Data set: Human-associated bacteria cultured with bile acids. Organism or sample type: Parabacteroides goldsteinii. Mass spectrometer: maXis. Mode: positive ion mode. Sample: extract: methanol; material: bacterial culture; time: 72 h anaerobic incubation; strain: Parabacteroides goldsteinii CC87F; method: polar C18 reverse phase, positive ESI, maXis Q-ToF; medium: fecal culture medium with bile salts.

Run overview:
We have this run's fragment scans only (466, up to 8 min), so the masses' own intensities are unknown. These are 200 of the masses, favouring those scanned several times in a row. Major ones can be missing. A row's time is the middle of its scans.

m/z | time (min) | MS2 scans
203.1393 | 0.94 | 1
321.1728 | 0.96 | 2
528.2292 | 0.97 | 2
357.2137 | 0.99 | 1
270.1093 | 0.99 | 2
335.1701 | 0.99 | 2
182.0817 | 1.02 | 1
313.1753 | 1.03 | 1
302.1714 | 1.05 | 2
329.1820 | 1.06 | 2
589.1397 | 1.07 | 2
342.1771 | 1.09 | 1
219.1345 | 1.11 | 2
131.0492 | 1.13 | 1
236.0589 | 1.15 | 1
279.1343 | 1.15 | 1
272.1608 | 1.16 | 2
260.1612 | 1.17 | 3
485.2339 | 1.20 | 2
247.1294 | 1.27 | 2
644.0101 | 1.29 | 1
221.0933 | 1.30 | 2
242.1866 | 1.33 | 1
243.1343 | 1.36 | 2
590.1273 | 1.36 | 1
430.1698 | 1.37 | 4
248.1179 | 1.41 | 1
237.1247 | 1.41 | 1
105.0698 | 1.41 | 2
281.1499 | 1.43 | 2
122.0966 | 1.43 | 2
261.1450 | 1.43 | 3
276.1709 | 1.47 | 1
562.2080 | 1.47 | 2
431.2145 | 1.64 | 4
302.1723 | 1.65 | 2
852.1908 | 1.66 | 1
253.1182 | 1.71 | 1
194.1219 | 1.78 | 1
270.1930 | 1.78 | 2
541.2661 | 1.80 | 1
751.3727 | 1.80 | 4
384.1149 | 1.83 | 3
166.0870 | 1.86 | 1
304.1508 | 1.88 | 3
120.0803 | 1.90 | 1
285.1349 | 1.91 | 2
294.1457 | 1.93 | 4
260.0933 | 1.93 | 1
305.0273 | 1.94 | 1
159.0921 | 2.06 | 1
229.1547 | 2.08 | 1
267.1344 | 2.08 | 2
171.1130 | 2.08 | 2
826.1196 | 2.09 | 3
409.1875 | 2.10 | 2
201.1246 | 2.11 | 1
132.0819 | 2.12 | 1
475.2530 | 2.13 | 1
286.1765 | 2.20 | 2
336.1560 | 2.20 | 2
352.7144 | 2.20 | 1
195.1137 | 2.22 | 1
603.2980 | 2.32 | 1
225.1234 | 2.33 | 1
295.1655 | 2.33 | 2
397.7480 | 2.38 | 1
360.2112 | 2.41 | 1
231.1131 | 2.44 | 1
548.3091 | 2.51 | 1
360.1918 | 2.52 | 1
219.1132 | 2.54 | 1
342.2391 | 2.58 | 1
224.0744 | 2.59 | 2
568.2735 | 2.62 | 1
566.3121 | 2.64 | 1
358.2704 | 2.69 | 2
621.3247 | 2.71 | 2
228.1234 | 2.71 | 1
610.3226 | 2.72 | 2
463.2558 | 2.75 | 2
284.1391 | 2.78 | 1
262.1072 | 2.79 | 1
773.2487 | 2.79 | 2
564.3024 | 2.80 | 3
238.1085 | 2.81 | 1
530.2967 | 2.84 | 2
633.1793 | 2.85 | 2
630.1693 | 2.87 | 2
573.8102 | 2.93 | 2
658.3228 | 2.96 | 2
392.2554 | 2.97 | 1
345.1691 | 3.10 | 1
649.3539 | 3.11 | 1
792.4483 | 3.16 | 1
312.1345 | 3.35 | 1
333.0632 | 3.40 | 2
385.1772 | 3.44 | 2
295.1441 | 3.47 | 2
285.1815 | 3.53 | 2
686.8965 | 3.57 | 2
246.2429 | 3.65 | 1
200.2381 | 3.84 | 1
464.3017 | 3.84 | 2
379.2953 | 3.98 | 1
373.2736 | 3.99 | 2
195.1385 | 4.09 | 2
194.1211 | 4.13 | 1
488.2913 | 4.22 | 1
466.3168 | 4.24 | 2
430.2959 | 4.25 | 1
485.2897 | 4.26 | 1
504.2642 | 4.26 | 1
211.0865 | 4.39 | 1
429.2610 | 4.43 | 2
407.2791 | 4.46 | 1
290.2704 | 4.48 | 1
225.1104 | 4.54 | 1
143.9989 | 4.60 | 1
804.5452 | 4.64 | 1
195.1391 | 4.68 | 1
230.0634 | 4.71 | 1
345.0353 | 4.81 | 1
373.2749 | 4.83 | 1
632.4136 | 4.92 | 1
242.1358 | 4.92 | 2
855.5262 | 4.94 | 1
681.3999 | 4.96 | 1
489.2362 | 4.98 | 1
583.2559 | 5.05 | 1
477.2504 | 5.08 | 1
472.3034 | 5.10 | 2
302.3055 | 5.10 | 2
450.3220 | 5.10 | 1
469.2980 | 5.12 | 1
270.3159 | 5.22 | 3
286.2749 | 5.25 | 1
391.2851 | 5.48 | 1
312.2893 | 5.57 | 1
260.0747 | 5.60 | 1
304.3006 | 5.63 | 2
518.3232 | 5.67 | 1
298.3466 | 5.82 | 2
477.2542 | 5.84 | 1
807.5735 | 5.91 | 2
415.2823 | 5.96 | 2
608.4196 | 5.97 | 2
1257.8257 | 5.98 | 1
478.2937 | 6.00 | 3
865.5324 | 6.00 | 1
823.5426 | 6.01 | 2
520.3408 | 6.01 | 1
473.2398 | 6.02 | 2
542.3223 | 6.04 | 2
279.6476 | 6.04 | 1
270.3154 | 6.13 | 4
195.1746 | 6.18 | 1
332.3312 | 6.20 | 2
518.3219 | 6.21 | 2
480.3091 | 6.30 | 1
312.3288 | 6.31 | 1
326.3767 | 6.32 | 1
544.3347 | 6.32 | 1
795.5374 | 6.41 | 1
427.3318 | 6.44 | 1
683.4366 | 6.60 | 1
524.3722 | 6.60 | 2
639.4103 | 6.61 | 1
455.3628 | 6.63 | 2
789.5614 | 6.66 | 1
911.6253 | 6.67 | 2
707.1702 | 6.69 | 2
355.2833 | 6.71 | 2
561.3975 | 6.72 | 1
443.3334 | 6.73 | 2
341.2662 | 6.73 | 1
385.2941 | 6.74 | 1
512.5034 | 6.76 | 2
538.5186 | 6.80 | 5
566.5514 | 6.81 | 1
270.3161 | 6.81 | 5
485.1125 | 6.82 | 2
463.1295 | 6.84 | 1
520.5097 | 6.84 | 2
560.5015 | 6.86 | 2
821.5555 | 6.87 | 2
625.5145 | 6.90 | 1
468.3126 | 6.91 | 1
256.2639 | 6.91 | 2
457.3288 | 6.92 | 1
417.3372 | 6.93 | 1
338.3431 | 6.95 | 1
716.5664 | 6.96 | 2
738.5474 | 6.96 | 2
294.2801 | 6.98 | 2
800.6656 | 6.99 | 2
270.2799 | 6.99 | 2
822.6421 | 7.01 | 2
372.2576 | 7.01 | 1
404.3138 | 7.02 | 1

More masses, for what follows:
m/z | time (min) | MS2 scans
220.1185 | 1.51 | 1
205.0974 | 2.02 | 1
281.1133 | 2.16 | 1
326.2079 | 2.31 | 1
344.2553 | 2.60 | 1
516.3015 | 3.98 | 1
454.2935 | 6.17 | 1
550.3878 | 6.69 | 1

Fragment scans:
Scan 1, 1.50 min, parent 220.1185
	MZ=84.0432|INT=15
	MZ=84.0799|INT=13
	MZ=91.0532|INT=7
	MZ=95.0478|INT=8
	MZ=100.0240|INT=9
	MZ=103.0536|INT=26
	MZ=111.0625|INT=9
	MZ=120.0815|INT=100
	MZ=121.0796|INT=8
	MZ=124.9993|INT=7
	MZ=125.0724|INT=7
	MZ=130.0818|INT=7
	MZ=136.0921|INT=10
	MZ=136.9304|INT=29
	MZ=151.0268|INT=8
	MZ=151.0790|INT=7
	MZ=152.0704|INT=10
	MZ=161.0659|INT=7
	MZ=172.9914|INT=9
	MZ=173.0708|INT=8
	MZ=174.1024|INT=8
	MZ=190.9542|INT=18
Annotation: Tentatively pantothenic acid, CC(C)(CO)C(O)C(=O)NCCC(=O)O or a related isomer (C9H17NO5, [M+H]+). This scan alone may not settle the call.
Peaks: 152.0704 = C8H10NO2+ | 120.0815 = C8H10N+ | 103.0536 = C8H7+ | 84.0799 = C5H10N+
Possible structures for C9H17NO5 [M+H]+ (probability): pantothenic acid, CC(C)(CO)C(O)C(=O)NCCC(=O)O, p=0.35 | not listed, p=0.65

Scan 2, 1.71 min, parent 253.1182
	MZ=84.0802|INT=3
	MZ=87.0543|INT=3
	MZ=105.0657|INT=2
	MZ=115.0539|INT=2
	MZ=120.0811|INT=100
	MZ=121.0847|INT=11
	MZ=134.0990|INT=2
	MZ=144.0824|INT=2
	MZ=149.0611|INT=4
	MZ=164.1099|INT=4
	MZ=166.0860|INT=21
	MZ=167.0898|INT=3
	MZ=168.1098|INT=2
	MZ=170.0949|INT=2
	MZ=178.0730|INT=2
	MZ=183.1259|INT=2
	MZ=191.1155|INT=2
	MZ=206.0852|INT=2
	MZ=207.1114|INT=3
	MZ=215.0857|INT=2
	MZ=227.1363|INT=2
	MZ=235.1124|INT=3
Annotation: Tentatively Ser-phe, NC(CO)C(=O)NC(Cc1ccccc1)C(=O)O or a related isomer (C12H16N2O4, [M+H]+). Class: Carboxylic acids and derivatives.
Peaks: 166.0860 = C9H12NO2+ loss of C3H5NO2 | 120.0811 = C8H10N+

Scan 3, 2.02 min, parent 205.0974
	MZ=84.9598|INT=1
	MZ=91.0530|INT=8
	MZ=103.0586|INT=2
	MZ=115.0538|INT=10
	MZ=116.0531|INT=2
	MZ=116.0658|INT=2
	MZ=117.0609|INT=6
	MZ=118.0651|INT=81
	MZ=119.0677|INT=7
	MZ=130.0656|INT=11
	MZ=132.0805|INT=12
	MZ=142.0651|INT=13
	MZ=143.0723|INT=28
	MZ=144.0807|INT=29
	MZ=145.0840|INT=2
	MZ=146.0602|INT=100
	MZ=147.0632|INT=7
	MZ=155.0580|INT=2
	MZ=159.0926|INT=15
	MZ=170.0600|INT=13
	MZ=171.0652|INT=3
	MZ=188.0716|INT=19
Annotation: [M+H]+, C11H12N2O2, NC(Cc1c[nH]c2ccccc12)C(=O)O, Tryptophan [level 2]. Compound class: Organoheterocyclic compounds > Indoles and derivatives.
Peaks: 188.0716 = C11H10NO2+ loss of NH3 | 170.0600 = C11H8NO+ loss of H2O + NH3 | 159.0926 = C10H11N2+ tryptophan immonium | 146.0602 = C9H8NO+ loss of C2H5NO | 144.0807 = C10H10N+ loss of CH3NO2 | 143.0723 = C10H9N+• | 142.0651 = C10H8N+ loss of CH5NO2 | 132.0805 = C9H10N+ from *Cc1c[nH]c2ccccc12 | 130.0656 = C9H8N+ indolylmethyl (quinolinium) | 118.0651 = C8H8N+ from *c1c[nH]c2ccccc12 | 115.0538 = C9H7+ loss of C2H6N2O2

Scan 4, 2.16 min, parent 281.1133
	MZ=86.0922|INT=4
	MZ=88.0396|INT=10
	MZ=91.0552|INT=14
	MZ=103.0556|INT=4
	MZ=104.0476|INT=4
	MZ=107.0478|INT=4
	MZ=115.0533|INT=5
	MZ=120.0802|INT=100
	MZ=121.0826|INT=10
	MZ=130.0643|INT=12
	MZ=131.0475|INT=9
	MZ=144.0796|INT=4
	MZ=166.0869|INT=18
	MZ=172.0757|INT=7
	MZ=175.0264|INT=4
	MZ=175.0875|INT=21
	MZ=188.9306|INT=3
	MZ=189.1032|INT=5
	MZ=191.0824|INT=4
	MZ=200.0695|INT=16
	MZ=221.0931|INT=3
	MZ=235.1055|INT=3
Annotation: [M+H]+ of C13H16N2O5. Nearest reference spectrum Asp-Phe, O=C(O)CC(N)C(O)=NC(Cc1ccccc1)C(=O)O; the fit is partial, so an isomer is as likely. Compound class: Organic acids and derivatives / Carboxylic acids and derivatives.
Peaks: 221.0931 = C11H13N2O3+ loss of C2H4O2 | 200.0695 = C12H10NO2+ | 189.1032 = C11H13N2O+ loss of C2H4O4 | 175.0875 = C10H11N2O+ | 172.0757 = C11H10NO+ | 166.0869 = C9H12NO2+ | 130.0643 = C9H8N+ | 120.0802 = C8H10N+ | 91.0552 = C7H7+ | 88.0396 = C3H6NO2+

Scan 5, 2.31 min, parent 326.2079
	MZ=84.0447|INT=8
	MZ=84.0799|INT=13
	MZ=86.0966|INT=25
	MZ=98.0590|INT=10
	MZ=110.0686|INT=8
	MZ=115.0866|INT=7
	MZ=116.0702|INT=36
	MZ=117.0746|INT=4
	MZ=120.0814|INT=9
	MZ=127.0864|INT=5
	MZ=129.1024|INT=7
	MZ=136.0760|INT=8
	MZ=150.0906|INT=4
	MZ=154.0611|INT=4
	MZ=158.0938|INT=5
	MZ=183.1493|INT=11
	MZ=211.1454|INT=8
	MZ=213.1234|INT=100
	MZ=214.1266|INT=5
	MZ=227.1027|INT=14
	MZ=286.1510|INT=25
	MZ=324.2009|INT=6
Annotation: Tentatively Ile-Pro-Pro, CCC(C)C(N)C(=O)N1CCCC1C(=O)N1CCCC1C(=O)O or a related isomer (C16H27N3O4, [M+H]+).
Peaks: 227.1027 = C10H15N2O4+ loss of C6H13N | 213.1234 = C10H17N2O3+ | 211.1454 = C11H19N2O2+ | 183.1493 = C10H19N2O+ | 136.0760 = C8H10NO+ | 129.1024 = C6H13N2O+ | 127.0864 = C6H11N2O+ | 120.0814 = C8H10N+ | 116.0702 = C5H10NO2+ | 115.0866 = C5H11N2O+ | 86.0966 = C5H12N+ | 84.0799 = C5H10N+ | 84.0447 = C4H6NO+
Possible structures for C16H27N3O4 [M+H]+ (probability): Ile-Pro-Pro, CCC(C)C(N)C(=O)N1CCCC1C(=O)N1CCCC1C(=O)O, p=0.36 | Leu-Pro-Pro, CC(C)CC(N)C(=O)N1CCCC1C(=O)N1CCCC1C(=O)O, p=0.35 | not listed, p=0.29

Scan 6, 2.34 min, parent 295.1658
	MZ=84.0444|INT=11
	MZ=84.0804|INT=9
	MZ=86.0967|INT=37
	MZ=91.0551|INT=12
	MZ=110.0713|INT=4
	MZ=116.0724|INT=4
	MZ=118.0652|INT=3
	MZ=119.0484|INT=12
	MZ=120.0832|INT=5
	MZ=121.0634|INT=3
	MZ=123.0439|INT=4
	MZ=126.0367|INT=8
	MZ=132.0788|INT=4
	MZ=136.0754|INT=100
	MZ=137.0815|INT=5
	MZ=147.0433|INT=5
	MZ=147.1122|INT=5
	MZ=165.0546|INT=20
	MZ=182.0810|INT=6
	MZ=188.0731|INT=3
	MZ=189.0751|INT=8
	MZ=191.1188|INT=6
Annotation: Likely H-Leu-Tyr-OH, CC(C)CC(N)C(=O)NC(Cc1ccc(O)cc1)C(=O)O or a close isomer (C15H22N2O4, [M+H]+). Class: Carboxylic acids and derivatives.
Peaks: 191.1188 = C11H15N2O+ | 182.0810 = C9H12NO3+ | 165.0546 = C9H9O3+ | 147.1122 = C6H15N2O2+ | 147.0433 = C9H7O2+ | 136.0754 = C8H10NO+ | 123.0439 = C7H7O2+ | 119.0484 = C8H7O+ | 91.0551 = C7H7+ | 86.0967 = C5H12N+ | 84.0804 = C5H10N+ | 84.0444 = C4H6NO+
Possible structures for C15H22N2O4 [M+H]+ (probability): H-Leu-Tyr-OH, CC(C)CC(N)C(=O)NC(Cc1ccc(O)cc1)C(=O)O, p=0.17 | Ile-Tyr, CCC(C)C(N)C(=O)NC(Cc1ccc(O)cc1)C(=O)O, p=0.04 | 2-(6-aminohexanoylamino)-3-(4-hydroxyphenyl)propanoic acid, NCCCCCC(=O)NC(Cc1ccc(O)cc1)C(=O)O, p=0.03 | not listed, p=0.76

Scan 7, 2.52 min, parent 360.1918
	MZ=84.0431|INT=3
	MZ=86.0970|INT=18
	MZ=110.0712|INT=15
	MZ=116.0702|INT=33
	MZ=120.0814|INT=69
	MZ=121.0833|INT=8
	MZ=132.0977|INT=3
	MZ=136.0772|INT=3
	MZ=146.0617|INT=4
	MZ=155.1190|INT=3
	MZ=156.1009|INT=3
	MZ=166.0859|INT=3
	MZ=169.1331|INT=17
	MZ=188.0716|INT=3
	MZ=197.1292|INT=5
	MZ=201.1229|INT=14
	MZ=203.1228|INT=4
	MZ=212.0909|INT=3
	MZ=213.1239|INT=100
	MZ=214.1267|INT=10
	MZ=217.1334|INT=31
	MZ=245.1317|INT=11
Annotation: Likely Phe-Pro-Pro, NC(Cc1ccccc1)C(=O)N1CCCC1C(=O)N1CCCC1C(=O)O or a close isomer (C19H25N3O4, [M+H]+). Class: Polypeptides.
Peaks: 217.1334 = C13H17N2O+ | 213.1239 = C10H17N2O3+ | 201.1229 = C9H17N2O3+ | 197.1292 = C10H17N2O2+ | 169.1331 = C9H17N2O+ | 120.0814 = C8H10N+ | 116.0702 = C5H10NO2+ | 110.0712 = C5H8N3+ | 86.0970 = C5H12N+

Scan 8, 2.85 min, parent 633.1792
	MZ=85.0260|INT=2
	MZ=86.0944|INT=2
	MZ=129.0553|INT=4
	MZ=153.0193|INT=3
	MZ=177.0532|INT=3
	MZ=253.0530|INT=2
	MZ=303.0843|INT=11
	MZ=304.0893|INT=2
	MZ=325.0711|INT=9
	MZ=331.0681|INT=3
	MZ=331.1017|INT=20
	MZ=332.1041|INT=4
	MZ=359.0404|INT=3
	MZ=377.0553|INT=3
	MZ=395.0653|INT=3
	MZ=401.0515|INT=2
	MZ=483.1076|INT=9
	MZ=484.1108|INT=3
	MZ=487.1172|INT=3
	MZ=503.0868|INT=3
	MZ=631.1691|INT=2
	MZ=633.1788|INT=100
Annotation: Likely Hesperidin, COc1ccc(C2CC(=O)c3c(O)cc(OC4OC(COC5OC(C)C(O)C(O)C5O)C(O)C(O)C4O)cc3O2)cc1O or a close isomer (C28H34O15, [M+Na]+). Class: Flavonoids.
Peaks: 633.1788 = precursor | 359.0404 = C17H11O9+ | 331.0681 = C13H15O10+ | 325.0711 = C18H13O6+ | 303.0843 = C14H16NaO6+ | 253.0530 = C6H14NaO9+ | 177.0532 = C8H10NaO3+ | 153.0193 = C7H5O4+ | 129.0553 = C6H9O3+ | 85.0260 = C2H6NaO2+
Possible structures for C28H34O15 [M+Na]+ (probability): Hesperidin, COc1ccc(C2CC(=O)c3c(O)cc(OC4OC(COC5OC(C)C(O)C(O)C5O)C(O)C(O)C4O)cc3O2)cc1O, p=0.30 | Neohesperidin, COc1ccc(C2CC(=O)c3c(O)cc(OC4OC(CO)C(O)C(O)C4OC4OC(C)C(O)C(O)C4O)cc3O2)cc1O, p=0.10 | COc1cc(C2CC(=O)c3c(O)cc(OC4OC(CO)C(O)C(O)C4OC4OC(C)C(O)C(O)C4O)cc3O2)ccc1O, p=0.04 | not listed, p=0.56

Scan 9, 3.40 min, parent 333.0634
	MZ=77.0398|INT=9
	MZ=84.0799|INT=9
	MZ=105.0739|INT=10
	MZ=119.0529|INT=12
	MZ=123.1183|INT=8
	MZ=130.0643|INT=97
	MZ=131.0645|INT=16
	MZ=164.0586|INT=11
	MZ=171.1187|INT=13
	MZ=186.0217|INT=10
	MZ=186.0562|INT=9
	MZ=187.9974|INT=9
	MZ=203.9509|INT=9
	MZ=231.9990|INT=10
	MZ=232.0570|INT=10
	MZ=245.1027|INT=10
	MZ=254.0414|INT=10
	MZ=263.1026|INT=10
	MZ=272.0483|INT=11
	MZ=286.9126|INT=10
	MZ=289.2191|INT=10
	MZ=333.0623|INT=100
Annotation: Tentatively Sulfadimethoxine, COc1cc(NS(=O)(=O)c2ccc(N)cc2)nc(OC)n1 or a related isomer (C12H14N4O4S, [M+Na]+). Another ion of the same compound would help confirm this.
Peaks: 333.0623 = precursor | 272.0483 = C11H11N3NaO2S+ loss of CH3NO2 | 186.0217 = C7H8NO3S+ | 164.0586 = C8H8N2O2+• | 131.0645 = C5H11N2S+ | 130.0643 = C9H8N+ | 119.0529 = C5H11OS+ | 84.0799 = C5H10N+

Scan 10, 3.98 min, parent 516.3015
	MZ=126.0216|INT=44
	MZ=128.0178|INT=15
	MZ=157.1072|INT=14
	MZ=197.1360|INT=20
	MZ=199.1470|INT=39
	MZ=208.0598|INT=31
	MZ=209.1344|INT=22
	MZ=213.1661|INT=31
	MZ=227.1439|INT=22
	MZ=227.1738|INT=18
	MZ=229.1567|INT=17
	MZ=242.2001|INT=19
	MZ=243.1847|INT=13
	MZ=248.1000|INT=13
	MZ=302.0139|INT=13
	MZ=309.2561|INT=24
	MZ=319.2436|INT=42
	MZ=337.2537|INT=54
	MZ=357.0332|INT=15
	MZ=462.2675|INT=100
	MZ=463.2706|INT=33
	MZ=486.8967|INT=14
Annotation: Likely Taurocholic acid, CC(CCC(=O)NCCS(=O)(=O)O)C1CCC2C3C(O)CC4CC(O)CCC4(C)C3CC(O)C12C or a close isomer (C26H45NO7S, [M+H]+). Class: Steroids and steroid derivatives.
Peaks: 462.2675 = C26H40NO4S+ loss of 3 H2O | 337.2537 = C24H33O+ | 309.2561 = C23H33+ | 227.1439 = C16H19O+ | 213.1661 = C13H25S+ | 208.0598 = C10H10NO4+ | 199.1470 = C15H19+ | 197.1360 = C12H21S+ | 126.0216 = C2H8NO3S+
Possible structures for C26H45NO7S [M+H]+ (probability): CC(CCC(=O)NCCS(=O)(=O)O)C1CCC2C3(O)CCC4CC(O)CCC4(C)C3CC(O)C12C, p=0.07 | Taurocholic acid, CC(CCC(=O)NCCS(=O)(=O)O)C1CCC2C3C(O)CC4CC(O)CCC4(C)C3CC(O)C12C, p=0.07 | not listed, p=0.86

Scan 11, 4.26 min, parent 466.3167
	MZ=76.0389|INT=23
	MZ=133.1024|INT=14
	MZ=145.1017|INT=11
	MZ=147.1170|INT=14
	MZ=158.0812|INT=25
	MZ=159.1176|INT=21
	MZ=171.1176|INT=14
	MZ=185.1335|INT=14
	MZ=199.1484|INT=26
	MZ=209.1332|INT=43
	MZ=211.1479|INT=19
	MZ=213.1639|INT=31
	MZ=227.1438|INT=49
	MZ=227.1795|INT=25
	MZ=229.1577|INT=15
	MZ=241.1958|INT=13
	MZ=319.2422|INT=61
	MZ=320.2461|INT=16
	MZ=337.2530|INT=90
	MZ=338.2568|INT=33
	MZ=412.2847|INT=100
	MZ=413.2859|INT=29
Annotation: glycocholic acid, C26H43NO6, [M+H]+, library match (level 2). SMILES CC(CCC(O)=NCC(=O)O)C1CCC2C3C(O)CC4CC(O)CCC4(C)C3CC(O)C12C Isomers are not excluded. Belongs to Steroids and steroid derivatives.
Peaks: 412.2847 = C26H38NO3+ loss of 3 H2O | 337.2530 = C24H33O+ | 319.2422 = C24H31+ | 241.1958 = C18H25+ | 229.1577 = C16H21O+ | 227.1795 = C17H23+ | 227.1438 = C16H19O+ | 213.1639 = C16H21+ | 211.1479 = C16H19+ | 209.1332 = C16H17+ | 199.1484 = C15H19+ | 185.1335 = C14H17+ | 171.1176 = C13H15+ | 159.1176 = C12H15+ | 158.0812 = C7H12NO3+ from *C(C)CCC(O)=NCC(=O)O | 147.1170 = C11H15+ | 145.1017 = C11H13+ | 76.0389 = C2H6NO2+

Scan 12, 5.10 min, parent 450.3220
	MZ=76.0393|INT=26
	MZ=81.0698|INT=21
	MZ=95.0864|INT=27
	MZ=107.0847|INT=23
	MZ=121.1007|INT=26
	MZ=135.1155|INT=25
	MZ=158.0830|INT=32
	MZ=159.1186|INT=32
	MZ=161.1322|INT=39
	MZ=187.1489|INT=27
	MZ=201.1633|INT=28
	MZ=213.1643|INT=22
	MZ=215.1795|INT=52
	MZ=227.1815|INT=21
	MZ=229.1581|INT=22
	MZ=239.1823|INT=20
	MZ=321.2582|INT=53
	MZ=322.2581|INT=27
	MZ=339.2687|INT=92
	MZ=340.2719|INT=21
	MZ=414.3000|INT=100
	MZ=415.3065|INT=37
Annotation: [M+H]+ of Glycoursodeoxycholic acid (C26H43NO5); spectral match. CC(CCC(=O)NCC(=O)O)C1CCC2C3C(O)CC4CC(O)CCC4(C)C3CCC12C The isomer glycodeoxycholic acid (CC(CCC(=O)NCC(=O)O)C1CCC2C3CCC4CC(O)CCC4(C)C3CC(O)C12C) fits about as well. Belongs to Lipids and lipid-like molecules > Steroids and steroid derivatives.
Peaks: 414.3000 = C26H40NO3+ loss of 2 H2O | 339.2687 = C24H35O+ | 321.2582 = C24H33+ | 229.1581 = C16H21O+ | 215.1795 = C16H23+ | 213.1643 = C16H21+ | 201.1633 = C15H21+ | 187.1489 = C14H19+ | 161.1322 = C12H17+ | 121.1007 = C9H13+ | 107.0847 = C8H11+ | 95.0864 = C7H11+ | 81.0698 = C6H9+ | 76.0393 = C2H6NO2+

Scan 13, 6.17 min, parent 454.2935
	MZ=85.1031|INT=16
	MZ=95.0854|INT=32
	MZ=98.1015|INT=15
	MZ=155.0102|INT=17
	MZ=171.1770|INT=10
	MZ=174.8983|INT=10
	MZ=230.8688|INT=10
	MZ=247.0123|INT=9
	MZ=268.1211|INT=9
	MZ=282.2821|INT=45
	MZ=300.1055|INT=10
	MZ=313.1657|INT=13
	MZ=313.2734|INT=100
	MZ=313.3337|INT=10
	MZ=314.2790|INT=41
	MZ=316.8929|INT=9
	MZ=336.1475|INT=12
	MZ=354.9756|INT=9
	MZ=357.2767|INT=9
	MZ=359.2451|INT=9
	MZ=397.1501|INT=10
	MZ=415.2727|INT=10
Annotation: LPE 16:0, C21H44NO7P, [M+H]+; lysophosphatidylethanolamine by its class-specific fragments.
Peaks: 313.2734 = C19H37O3+ | 155.0102 = C3H8O5P+ | 95.0854 = C7H11+

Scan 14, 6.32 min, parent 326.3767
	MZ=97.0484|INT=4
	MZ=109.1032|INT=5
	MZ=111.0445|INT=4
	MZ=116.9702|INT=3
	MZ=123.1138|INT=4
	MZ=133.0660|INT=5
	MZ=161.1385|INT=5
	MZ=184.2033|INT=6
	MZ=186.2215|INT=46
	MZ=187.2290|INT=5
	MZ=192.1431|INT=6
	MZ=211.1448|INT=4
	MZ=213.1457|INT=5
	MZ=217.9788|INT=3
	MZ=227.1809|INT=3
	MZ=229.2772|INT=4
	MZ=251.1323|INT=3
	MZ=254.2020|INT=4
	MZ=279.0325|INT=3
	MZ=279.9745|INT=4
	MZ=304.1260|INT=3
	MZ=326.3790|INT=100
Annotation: Tentatively Didecyl-dimethylammonium, CCCCCCCCCC[N+](C)(C)CCCCCCCCCC or a related isomer (C22H48N, [M]+).
Peaks: 326.3790 = precursor | 186.2215 = C12H28N+

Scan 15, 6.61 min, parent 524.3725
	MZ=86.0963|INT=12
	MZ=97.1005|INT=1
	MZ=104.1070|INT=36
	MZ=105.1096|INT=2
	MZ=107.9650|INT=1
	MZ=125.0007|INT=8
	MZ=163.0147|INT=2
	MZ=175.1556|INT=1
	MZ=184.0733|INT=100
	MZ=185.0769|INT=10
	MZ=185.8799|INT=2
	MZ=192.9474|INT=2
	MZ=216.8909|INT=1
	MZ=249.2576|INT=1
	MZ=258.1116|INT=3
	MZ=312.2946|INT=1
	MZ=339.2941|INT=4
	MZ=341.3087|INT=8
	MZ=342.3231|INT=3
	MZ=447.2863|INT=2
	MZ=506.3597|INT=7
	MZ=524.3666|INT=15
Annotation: lysophosphatidylcholine; LPC 18:0; C26H54NO7P; [M+H]+.
Peaks: 524.3666 = precursor | 506.3597 = C26H53NO6P+ loss of H2O | 184.0733 = C5H15NO4P+ | 125.0007 = C2H6O4P+ | 104.1070 = C5H14NO+ | 86.0963 = C5H12N+

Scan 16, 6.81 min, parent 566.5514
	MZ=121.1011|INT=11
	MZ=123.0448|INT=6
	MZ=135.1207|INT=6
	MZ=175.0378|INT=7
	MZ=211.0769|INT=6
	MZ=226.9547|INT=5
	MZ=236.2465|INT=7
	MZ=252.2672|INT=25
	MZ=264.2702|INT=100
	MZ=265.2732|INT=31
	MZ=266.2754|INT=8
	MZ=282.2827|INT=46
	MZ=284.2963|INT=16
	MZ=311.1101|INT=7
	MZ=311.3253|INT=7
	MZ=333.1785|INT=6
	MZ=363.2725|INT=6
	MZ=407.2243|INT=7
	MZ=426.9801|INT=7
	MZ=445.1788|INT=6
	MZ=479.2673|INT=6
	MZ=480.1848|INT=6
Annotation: Probably Cer 36:1;O2, C36H71NO3, as [M+H]+.
Peaks: 284.2963 = C18H38NO+ | 264.2702 = C18H34N+ | 252.2672 = C17H34N+ | 123.0448 = C7H7O2+ | 121.1011 = C9H13+

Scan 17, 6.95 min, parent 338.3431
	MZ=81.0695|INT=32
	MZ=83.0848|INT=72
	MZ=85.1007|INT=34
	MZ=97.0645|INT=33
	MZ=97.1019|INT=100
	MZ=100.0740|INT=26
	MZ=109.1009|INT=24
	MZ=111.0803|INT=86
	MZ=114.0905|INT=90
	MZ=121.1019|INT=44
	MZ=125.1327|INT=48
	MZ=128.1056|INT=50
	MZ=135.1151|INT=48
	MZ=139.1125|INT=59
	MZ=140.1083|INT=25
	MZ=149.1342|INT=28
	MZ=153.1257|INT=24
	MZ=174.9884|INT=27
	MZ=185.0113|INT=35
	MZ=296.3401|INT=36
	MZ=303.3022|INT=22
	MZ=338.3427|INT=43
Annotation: A weak lead: FA 22:1 amide, C22H43NO, [M+H]+.
Peaks: 338.3427 = precursor | 139.1125 = C9H15O+ | 125.1327 = C9H17+ | 121.1019 = C9H13+ | 114.0905 = C6H12NO+ | 111.0803 = C7H11O+ | 109.1009 = C8H13+ | 97.1019 = C7H13+ | 97.0645 = C6H9O+ | 85.1007 = C6H13+ | 83.0848 = C6H11+ | 81.0695 = C6H9+

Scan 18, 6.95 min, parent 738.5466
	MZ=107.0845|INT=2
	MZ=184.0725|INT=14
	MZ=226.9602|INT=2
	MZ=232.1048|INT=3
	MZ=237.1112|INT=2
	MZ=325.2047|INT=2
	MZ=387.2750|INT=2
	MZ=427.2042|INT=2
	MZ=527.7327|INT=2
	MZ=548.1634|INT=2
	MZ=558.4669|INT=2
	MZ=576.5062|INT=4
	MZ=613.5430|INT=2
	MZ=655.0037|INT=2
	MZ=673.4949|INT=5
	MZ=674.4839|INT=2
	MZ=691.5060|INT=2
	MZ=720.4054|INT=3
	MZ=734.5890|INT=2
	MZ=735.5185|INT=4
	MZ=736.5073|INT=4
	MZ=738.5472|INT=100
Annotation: Lipid: PC O-34:5 (C42H76NO7P, [M+H]+). Sum composition; the individual chains are not resolved.
Peaks: 738.5472 = precursor | 691.5060 = C41H72O6P+ loss of CH5NO | 673.4949 = C41H70O5P+ | 325.2047 = C21H27NO2+• | 237.1112 = C13H17O4+ | 184.0725 = C5H15NO4P+

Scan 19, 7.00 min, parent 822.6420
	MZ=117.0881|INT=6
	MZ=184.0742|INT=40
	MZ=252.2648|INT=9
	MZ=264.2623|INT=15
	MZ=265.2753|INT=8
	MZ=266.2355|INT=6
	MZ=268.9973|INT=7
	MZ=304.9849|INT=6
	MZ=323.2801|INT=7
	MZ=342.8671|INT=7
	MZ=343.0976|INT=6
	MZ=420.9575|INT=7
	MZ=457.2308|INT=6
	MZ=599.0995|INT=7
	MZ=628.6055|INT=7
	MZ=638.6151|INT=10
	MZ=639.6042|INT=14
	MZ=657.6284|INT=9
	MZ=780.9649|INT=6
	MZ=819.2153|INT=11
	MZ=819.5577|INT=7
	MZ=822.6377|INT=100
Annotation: ether phosphatidylcholine; PC O-40:5; C48H88NO7P; [M+H]+. Sum composition; the individual chains are not resolved.
Peaks: 822.6377 = precursor | 639.6042 = C44H79O2+ | 628.6055 = C42H78NO2+ | 184.0742 = C5H15NO4P+

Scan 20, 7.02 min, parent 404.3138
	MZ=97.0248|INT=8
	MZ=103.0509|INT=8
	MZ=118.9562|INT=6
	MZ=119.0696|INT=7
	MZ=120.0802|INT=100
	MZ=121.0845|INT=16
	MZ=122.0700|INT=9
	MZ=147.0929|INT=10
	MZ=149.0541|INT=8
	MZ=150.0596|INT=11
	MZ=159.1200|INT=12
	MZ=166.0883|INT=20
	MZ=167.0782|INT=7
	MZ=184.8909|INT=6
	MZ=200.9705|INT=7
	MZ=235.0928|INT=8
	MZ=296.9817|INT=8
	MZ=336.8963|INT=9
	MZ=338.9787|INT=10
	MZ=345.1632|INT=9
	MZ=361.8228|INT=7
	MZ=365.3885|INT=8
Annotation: A weak lead: FA 18:1 amide of valine, C23H43NO3, [M+Na]+.
Peaks: 120.0802 = C8H10N+ | 119.0696 = C5H11O3+

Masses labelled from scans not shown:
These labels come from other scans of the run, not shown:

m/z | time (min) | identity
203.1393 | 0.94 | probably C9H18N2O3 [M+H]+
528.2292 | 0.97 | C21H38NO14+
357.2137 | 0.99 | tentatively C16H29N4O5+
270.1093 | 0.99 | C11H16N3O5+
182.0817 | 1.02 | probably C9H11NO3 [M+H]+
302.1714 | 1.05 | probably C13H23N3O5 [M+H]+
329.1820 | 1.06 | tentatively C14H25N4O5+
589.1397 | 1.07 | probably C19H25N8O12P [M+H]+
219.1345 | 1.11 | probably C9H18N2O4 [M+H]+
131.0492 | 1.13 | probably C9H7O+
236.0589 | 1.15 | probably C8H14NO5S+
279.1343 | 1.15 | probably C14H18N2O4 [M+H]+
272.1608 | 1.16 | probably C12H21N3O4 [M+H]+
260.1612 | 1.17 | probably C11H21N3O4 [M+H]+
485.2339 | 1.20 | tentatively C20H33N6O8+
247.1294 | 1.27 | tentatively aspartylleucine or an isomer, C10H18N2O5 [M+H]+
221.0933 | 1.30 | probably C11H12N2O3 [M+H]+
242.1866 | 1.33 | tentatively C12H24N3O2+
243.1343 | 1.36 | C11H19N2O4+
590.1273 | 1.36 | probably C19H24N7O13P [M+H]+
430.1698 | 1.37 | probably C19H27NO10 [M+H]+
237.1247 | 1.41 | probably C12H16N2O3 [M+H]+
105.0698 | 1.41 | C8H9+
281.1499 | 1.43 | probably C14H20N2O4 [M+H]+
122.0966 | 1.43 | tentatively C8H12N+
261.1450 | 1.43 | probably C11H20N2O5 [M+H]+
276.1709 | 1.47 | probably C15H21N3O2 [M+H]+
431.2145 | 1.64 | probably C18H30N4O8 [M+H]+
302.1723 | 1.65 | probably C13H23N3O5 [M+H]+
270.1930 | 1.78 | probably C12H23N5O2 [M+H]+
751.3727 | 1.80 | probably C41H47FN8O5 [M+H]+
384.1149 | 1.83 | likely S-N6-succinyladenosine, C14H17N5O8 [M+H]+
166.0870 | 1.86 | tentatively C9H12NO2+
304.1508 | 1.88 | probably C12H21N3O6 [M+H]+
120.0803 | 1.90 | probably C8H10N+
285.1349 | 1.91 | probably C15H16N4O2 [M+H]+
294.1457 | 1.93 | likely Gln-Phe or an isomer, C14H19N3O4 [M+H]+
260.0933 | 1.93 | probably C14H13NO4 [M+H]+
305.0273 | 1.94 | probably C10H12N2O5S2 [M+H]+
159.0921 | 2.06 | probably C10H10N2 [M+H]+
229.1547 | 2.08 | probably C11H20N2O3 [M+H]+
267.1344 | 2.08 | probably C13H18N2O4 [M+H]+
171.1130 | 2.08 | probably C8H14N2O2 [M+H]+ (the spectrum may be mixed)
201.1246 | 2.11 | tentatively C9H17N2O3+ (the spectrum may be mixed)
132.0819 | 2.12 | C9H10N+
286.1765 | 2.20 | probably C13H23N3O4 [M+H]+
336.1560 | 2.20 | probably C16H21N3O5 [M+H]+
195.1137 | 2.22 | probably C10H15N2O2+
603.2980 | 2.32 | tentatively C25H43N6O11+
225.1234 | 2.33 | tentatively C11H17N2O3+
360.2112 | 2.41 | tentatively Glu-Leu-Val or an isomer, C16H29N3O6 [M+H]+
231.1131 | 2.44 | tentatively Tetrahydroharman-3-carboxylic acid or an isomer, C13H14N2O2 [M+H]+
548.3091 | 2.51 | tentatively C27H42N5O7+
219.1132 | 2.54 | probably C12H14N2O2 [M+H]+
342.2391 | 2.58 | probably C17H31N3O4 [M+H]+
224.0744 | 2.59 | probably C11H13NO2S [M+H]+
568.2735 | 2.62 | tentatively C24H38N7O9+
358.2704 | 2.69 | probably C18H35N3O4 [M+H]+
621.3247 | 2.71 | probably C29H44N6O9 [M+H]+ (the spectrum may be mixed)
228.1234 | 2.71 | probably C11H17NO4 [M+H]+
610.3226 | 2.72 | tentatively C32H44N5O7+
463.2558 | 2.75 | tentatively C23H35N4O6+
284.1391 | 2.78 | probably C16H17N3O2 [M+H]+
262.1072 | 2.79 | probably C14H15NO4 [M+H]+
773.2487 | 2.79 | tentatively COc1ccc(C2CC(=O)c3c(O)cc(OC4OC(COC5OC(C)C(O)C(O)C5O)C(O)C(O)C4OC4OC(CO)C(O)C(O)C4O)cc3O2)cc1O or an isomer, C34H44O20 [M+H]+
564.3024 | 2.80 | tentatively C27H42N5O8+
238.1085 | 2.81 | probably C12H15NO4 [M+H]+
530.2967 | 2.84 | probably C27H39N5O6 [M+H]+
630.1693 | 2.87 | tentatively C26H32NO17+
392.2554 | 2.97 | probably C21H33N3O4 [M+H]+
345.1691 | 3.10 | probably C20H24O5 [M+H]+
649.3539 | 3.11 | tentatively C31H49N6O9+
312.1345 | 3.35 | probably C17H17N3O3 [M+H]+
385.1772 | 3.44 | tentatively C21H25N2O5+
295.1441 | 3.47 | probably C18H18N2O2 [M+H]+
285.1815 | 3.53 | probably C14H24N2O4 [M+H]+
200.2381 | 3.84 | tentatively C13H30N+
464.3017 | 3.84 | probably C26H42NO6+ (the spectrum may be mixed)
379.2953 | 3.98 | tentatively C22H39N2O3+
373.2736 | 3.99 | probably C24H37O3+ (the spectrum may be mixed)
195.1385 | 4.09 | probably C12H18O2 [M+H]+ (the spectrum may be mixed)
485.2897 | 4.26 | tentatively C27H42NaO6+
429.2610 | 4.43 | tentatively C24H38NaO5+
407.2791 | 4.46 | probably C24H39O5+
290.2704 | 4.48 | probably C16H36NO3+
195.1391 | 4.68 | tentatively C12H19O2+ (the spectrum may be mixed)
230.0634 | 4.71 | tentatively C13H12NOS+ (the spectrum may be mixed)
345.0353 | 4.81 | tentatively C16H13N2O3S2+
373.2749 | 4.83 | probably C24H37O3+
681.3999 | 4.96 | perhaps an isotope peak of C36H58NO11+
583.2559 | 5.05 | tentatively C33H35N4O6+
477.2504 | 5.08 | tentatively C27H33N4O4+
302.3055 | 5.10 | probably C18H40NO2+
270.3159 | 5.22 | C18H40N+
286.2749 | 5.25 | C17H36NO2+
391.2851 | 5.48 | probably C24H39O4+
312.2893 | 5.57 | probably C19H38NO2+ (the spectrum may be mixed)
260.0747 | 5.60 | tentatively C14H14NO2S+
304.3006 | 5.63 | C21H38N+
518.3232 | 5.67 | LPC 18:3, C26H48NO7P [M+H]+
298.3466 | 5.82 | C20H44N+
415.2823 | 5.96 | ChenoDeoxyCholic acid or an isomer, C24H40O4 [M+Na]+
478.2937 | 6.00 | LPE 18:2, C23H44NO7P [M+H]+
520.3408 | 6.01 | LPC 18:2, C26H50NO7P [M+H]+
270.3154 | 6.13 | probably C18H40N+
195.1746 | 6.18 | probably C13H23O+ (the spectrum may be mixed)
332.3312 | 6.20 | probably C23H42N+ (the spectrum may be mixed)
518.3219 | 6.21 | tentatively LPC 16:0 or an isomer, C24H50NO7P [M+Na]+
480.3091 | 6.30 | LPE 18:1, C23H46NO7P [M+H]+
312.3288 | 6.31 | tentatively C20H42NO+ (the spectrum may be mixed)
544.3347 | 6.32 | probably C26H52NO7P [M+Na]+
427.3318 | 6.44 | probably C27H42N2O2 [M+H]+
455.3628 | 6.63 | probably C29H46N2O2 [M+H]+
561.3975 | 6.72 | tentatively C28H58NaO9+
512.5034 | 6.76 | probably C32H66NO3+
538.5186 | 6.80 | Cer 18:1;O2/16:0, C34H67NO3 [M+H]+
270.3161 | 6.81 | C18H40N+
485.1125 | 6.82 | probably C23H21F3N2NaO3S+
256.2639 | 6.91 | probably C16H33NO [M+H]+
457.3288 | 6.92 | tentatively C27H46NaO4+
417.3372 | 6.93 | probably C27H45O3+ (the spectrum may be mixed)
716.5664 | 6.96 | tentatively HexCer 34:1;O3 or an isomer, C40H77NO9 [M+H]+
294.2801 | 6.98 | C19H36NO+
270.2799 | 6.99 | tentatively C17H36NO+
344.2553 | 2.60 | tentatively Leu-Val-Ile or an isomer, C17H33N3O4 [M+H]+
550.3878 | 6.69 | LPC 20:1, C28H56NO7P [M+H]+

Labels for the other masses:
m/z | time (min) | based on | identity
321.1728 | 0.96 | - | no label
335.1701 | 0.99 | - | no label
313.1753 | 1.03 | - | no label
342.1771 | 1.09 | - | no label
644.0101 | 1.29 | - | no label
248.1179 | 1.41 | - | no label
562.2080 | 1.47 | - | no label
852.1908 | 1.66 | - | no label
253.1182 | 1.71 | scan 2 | tentatively Ser-phe or an isomer, C12H16N2O4 [M+H]+
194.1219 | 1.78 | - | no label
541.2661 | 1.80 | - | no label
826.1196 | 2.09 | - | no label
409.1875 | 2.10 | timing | probably [2M+H]+ of the molecule that gives 205.0974 (putatively Tryptophan)
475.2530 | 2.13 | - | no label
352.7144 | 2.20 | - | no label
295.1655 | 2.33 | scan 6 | likely H-Leu-Tyr-OH or an isomer, C15H22N2O4 [M+H]+
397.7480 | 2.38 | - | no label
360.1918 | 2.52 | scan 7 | likely Phe-Pro-Pro or an isomer, C19H25N3O4 [M+H]+
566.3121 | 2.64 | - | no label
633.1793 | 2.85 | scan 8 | likely Hesperidin or an isomer, C28H34O15 [M+Na]+
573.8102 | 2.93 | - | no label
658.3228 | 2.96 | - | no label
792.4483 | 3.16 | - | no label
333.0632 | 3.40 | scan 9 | tentatively Sulfadimethoxine or an isomer, C12H14N4O4S [M+Na]+, often an added standard
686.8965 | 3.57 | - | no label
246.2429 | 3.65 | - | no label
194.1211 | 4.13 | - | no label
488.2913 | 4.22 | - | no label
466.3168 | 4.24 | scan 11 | putatively glycocholic acid, C26H43NO6 [M+H]+
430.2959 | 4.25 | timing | probably [M+H-2H2O]+ of the molecule that gives 466.3168 (putatively glycocholic acid)
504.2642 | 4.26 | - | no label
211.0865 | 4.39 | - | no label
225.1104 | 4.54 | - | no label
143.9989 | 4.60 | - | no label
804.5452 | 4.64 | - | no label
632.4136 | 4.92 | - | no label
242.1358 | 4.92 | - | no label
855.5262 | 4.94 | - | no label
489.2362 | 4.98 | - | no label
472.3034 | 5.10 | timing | probably [M+Na]+ of the molecule that gives 450.3220 (putatively Glycoursodeoxycholic acid or an isomer)
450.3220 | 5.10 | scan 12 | putatively Glycoursodeoxycholic acid or an isomer, C26H43NO5 [M+H]+
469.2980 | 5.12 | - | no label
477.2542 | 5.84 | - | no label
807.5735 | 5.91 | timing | probably [2M+Na]+ of the molecule that gives 415.2823 (ChenoDeoxyCholic acid or an isomer)
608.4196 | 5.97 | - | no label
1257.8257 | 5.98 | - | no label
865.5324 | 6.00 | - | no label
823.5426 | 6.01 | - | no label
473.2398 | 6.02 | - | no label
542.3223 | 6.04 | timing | probably [M+Na]+ of the molecule that gives 520.3408 (LPC 18:2)
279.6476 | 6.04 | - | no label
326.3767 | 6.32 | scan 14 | tentatively Didecyl-dimethylammonium or an isomer, C22H48N [M]+, usually a lab contaminant
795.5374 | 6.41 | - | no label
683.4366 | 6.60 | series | probably a PEG-type polymer or detergent, one of a series with steps of C2H4O
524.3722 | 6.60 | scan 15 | LPC 18:0, C26H54NO7P [M+H]+
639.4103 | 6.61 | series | probably a PEG-type polymer or detergent, one of a series with steps of C2H4O
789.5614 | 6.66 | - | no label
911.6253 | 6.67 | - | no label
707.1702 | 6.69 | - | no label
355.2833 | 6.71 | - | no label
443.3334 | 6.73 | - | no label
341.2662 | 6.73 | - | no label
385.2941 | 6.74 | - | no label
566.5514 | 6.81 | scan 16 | likely Cer 36:1;O2, C36H71NO3 [M+H]+
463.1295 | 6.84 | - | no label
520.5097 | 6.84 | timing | probably [M+H-H2O]+ of the molecule that gives 538.5186 (Cer 18:1;O2/16:0)
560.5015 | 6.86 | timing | probably [M+Na]+ of the molecule that gives 538.5186 (Cer 18:1;O2/16:0)
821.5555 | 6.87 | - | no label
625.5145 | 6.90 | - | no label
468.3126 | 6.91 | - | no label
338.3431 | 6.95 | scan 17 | tentatively FA 22:1 amide, C22H43NO [M+H]+, usually a lab contaminant
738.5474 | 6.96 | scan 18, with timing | PC O-34:5, C42H76NO7P [M+H]+, though it may just be [M+Na]+ of the molecule that gives 716.5664 (tentatively HexCer 34:1;O3 or an isomer)
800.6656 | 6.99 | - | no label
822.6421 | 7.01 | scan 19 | PC O-40:5, C48H88NO7P [M+H]+
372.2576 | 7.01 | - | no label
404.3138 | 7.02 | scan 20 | tentatively FA 18:1 amide of valine, C23H43NO3 [M+Na]+
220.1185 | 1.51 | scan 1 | tentatively pantothenic acid or an isomer, C9H17NO5 [M+H]+
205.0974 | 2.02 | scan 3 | putatively Tryptophan, C11H12N2O2 [M+H]+
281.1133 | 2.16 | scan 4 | tentatively Asp-Phe or an isomer, C13H16N2O5 [M+H]+
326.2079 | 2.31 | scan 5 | tentatively Ile-Pro-Pro or an isomer, C16H27N3O4 [M+H]+
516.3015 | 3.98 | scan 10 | likely Taurocholic acid or an isomer, C26H45NO7S [M+H]+
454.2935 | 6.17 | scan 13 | LPE 16:0, C21H44NO7P [M+H]+

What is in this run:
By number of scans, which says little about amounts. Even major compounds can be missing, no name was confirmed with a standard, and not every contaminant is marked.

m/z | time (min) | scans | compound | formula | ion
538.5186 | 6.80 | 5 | Cer 18:1;O2/16:0 | C34H67NO3 | [M+H]+
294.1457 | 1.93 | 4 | likely Gln-Phe or an isomer | C14H19N3O4 | [M+H]+
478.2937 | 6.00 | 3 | LPE 18:2 | C23H44NO7P | [M+H]+
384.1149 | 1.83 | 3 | likely S-N6-succinyladenosine | C14H17N5O8 | [M+H]+
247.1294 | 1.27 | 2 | tentatively aspartylleucine or an isomer | C10H18N2O5 | [M+H]+
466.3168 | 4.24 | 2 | putatively glycocholic acid | C26H43NO6 | [M+H]+
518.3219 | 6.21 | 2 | tentatively LPC 16:0 or an isomer | C24H50NO7P | [M+Na]+
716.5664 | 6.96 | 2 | tentatively HexCer 34:1;O3 or an isomer | C40H77NO9 | [M+H]+
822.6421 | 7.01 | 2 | PC O-40:5 | C48H88NO7P | [M+H]+
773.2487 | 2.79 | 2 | tentatively COc1ccc(C2CC(=O)c3c(O)cc(OC4OC(COC5OC(C)C(O)C(O)C5O)C(O)C(O)C4OC4OC(CO)C(O)C(O)C4O)cc3O2)cc1O or an isomer | C34H44O20 | [M+H]+
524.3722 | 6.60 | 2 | LPC 18:0 | C26H54NO7P | [M+H]+
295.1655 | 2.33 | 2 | likely H-Leu-Tyr-OH or an isomer | C15H22N2O4 | [M+H]+
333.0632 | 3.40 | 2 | tentatively Sulfadimethoxine or an isomer, often an added standard | C12H14N4O4S | [M+Na]+
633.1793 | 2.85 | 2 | likely Hesperidin or an isomer | C28H34O15 | [M+Na]+
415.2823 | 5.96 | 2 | ChenoDeoxyCholic acid or an isomer | C24H40O4 | [M+Na]+
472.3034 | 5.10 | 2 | putatively Glycoursodeoxycholic acid or an isomer | C26H43NO5 | probably [M+Na]+
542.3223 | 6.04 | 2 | LPC 18:2 | C26H50NO7P | probably [M+Na]+
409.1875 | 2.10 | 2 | putatively Tryptophan | C11H12N2O2 | probably [2M+H]+
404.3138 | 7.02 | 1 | tentatively FA 18:1 amide of valine | C23H43NO3 | [M+Na]+
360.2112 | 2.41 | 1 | tentatively Glu-Leu-Val or an isomer | C16H29N3O6 | [M+H]+
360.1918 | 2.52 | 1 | likely Phe-Pro-Pro or an isomer | C19H25N3O4 | [M+H]+
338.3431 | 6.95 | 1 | tentatively FA 22:1 amide, usually a lab contaminant | C22H43NO | [M+H]+
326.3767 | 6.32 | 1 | tentatively Didecyl-dimethylammonium or an isomer, usually a lab contaminant | C22H48N | [M]+
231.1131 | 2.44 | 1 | tentatively Tetrahydroharman-3-carboxylic acid or an isomer | C13H14N2O2 | [M+H]+
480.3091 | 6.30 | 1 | LPE 18:1 | C23H46NO7P | [M+H]+
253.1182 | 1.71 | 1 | tentatively Ser-phe or an isomer | C12H16N2O4 | [M+H]+
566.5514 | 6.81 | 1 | likely Cer 36:1;O2 | C36H71NO3 | [M+H]+
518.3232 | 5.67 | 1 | LPC 18:3 | C26H48NO7P | [M+H]+
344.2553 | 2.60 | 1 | tentatively Leu-Val-Ile or an isomer | C17H33N3O4 | [M+H]+
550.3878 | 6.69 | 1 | LPC 20:1 | C28H56NO7P | [M+H]+
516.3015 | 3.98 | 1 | likely Taurocholic acid or an isomer | C26H45NO7S | [M+H]+
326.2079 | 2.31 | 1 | tentatively Ile-Pro-Pro or an isomer | C16H27N3O4 | [M+H]+
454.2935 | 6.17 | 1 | LPE 16:0 | C21H44NO7P | [M+H]+
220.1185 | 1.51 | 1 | tentatively pantothenic acid or an isomer | C9H17NO5 | [M+H]+
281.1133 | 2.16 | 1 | tentatively Asp-Phe or an isomer | C13H16N2O5 | [M+H]+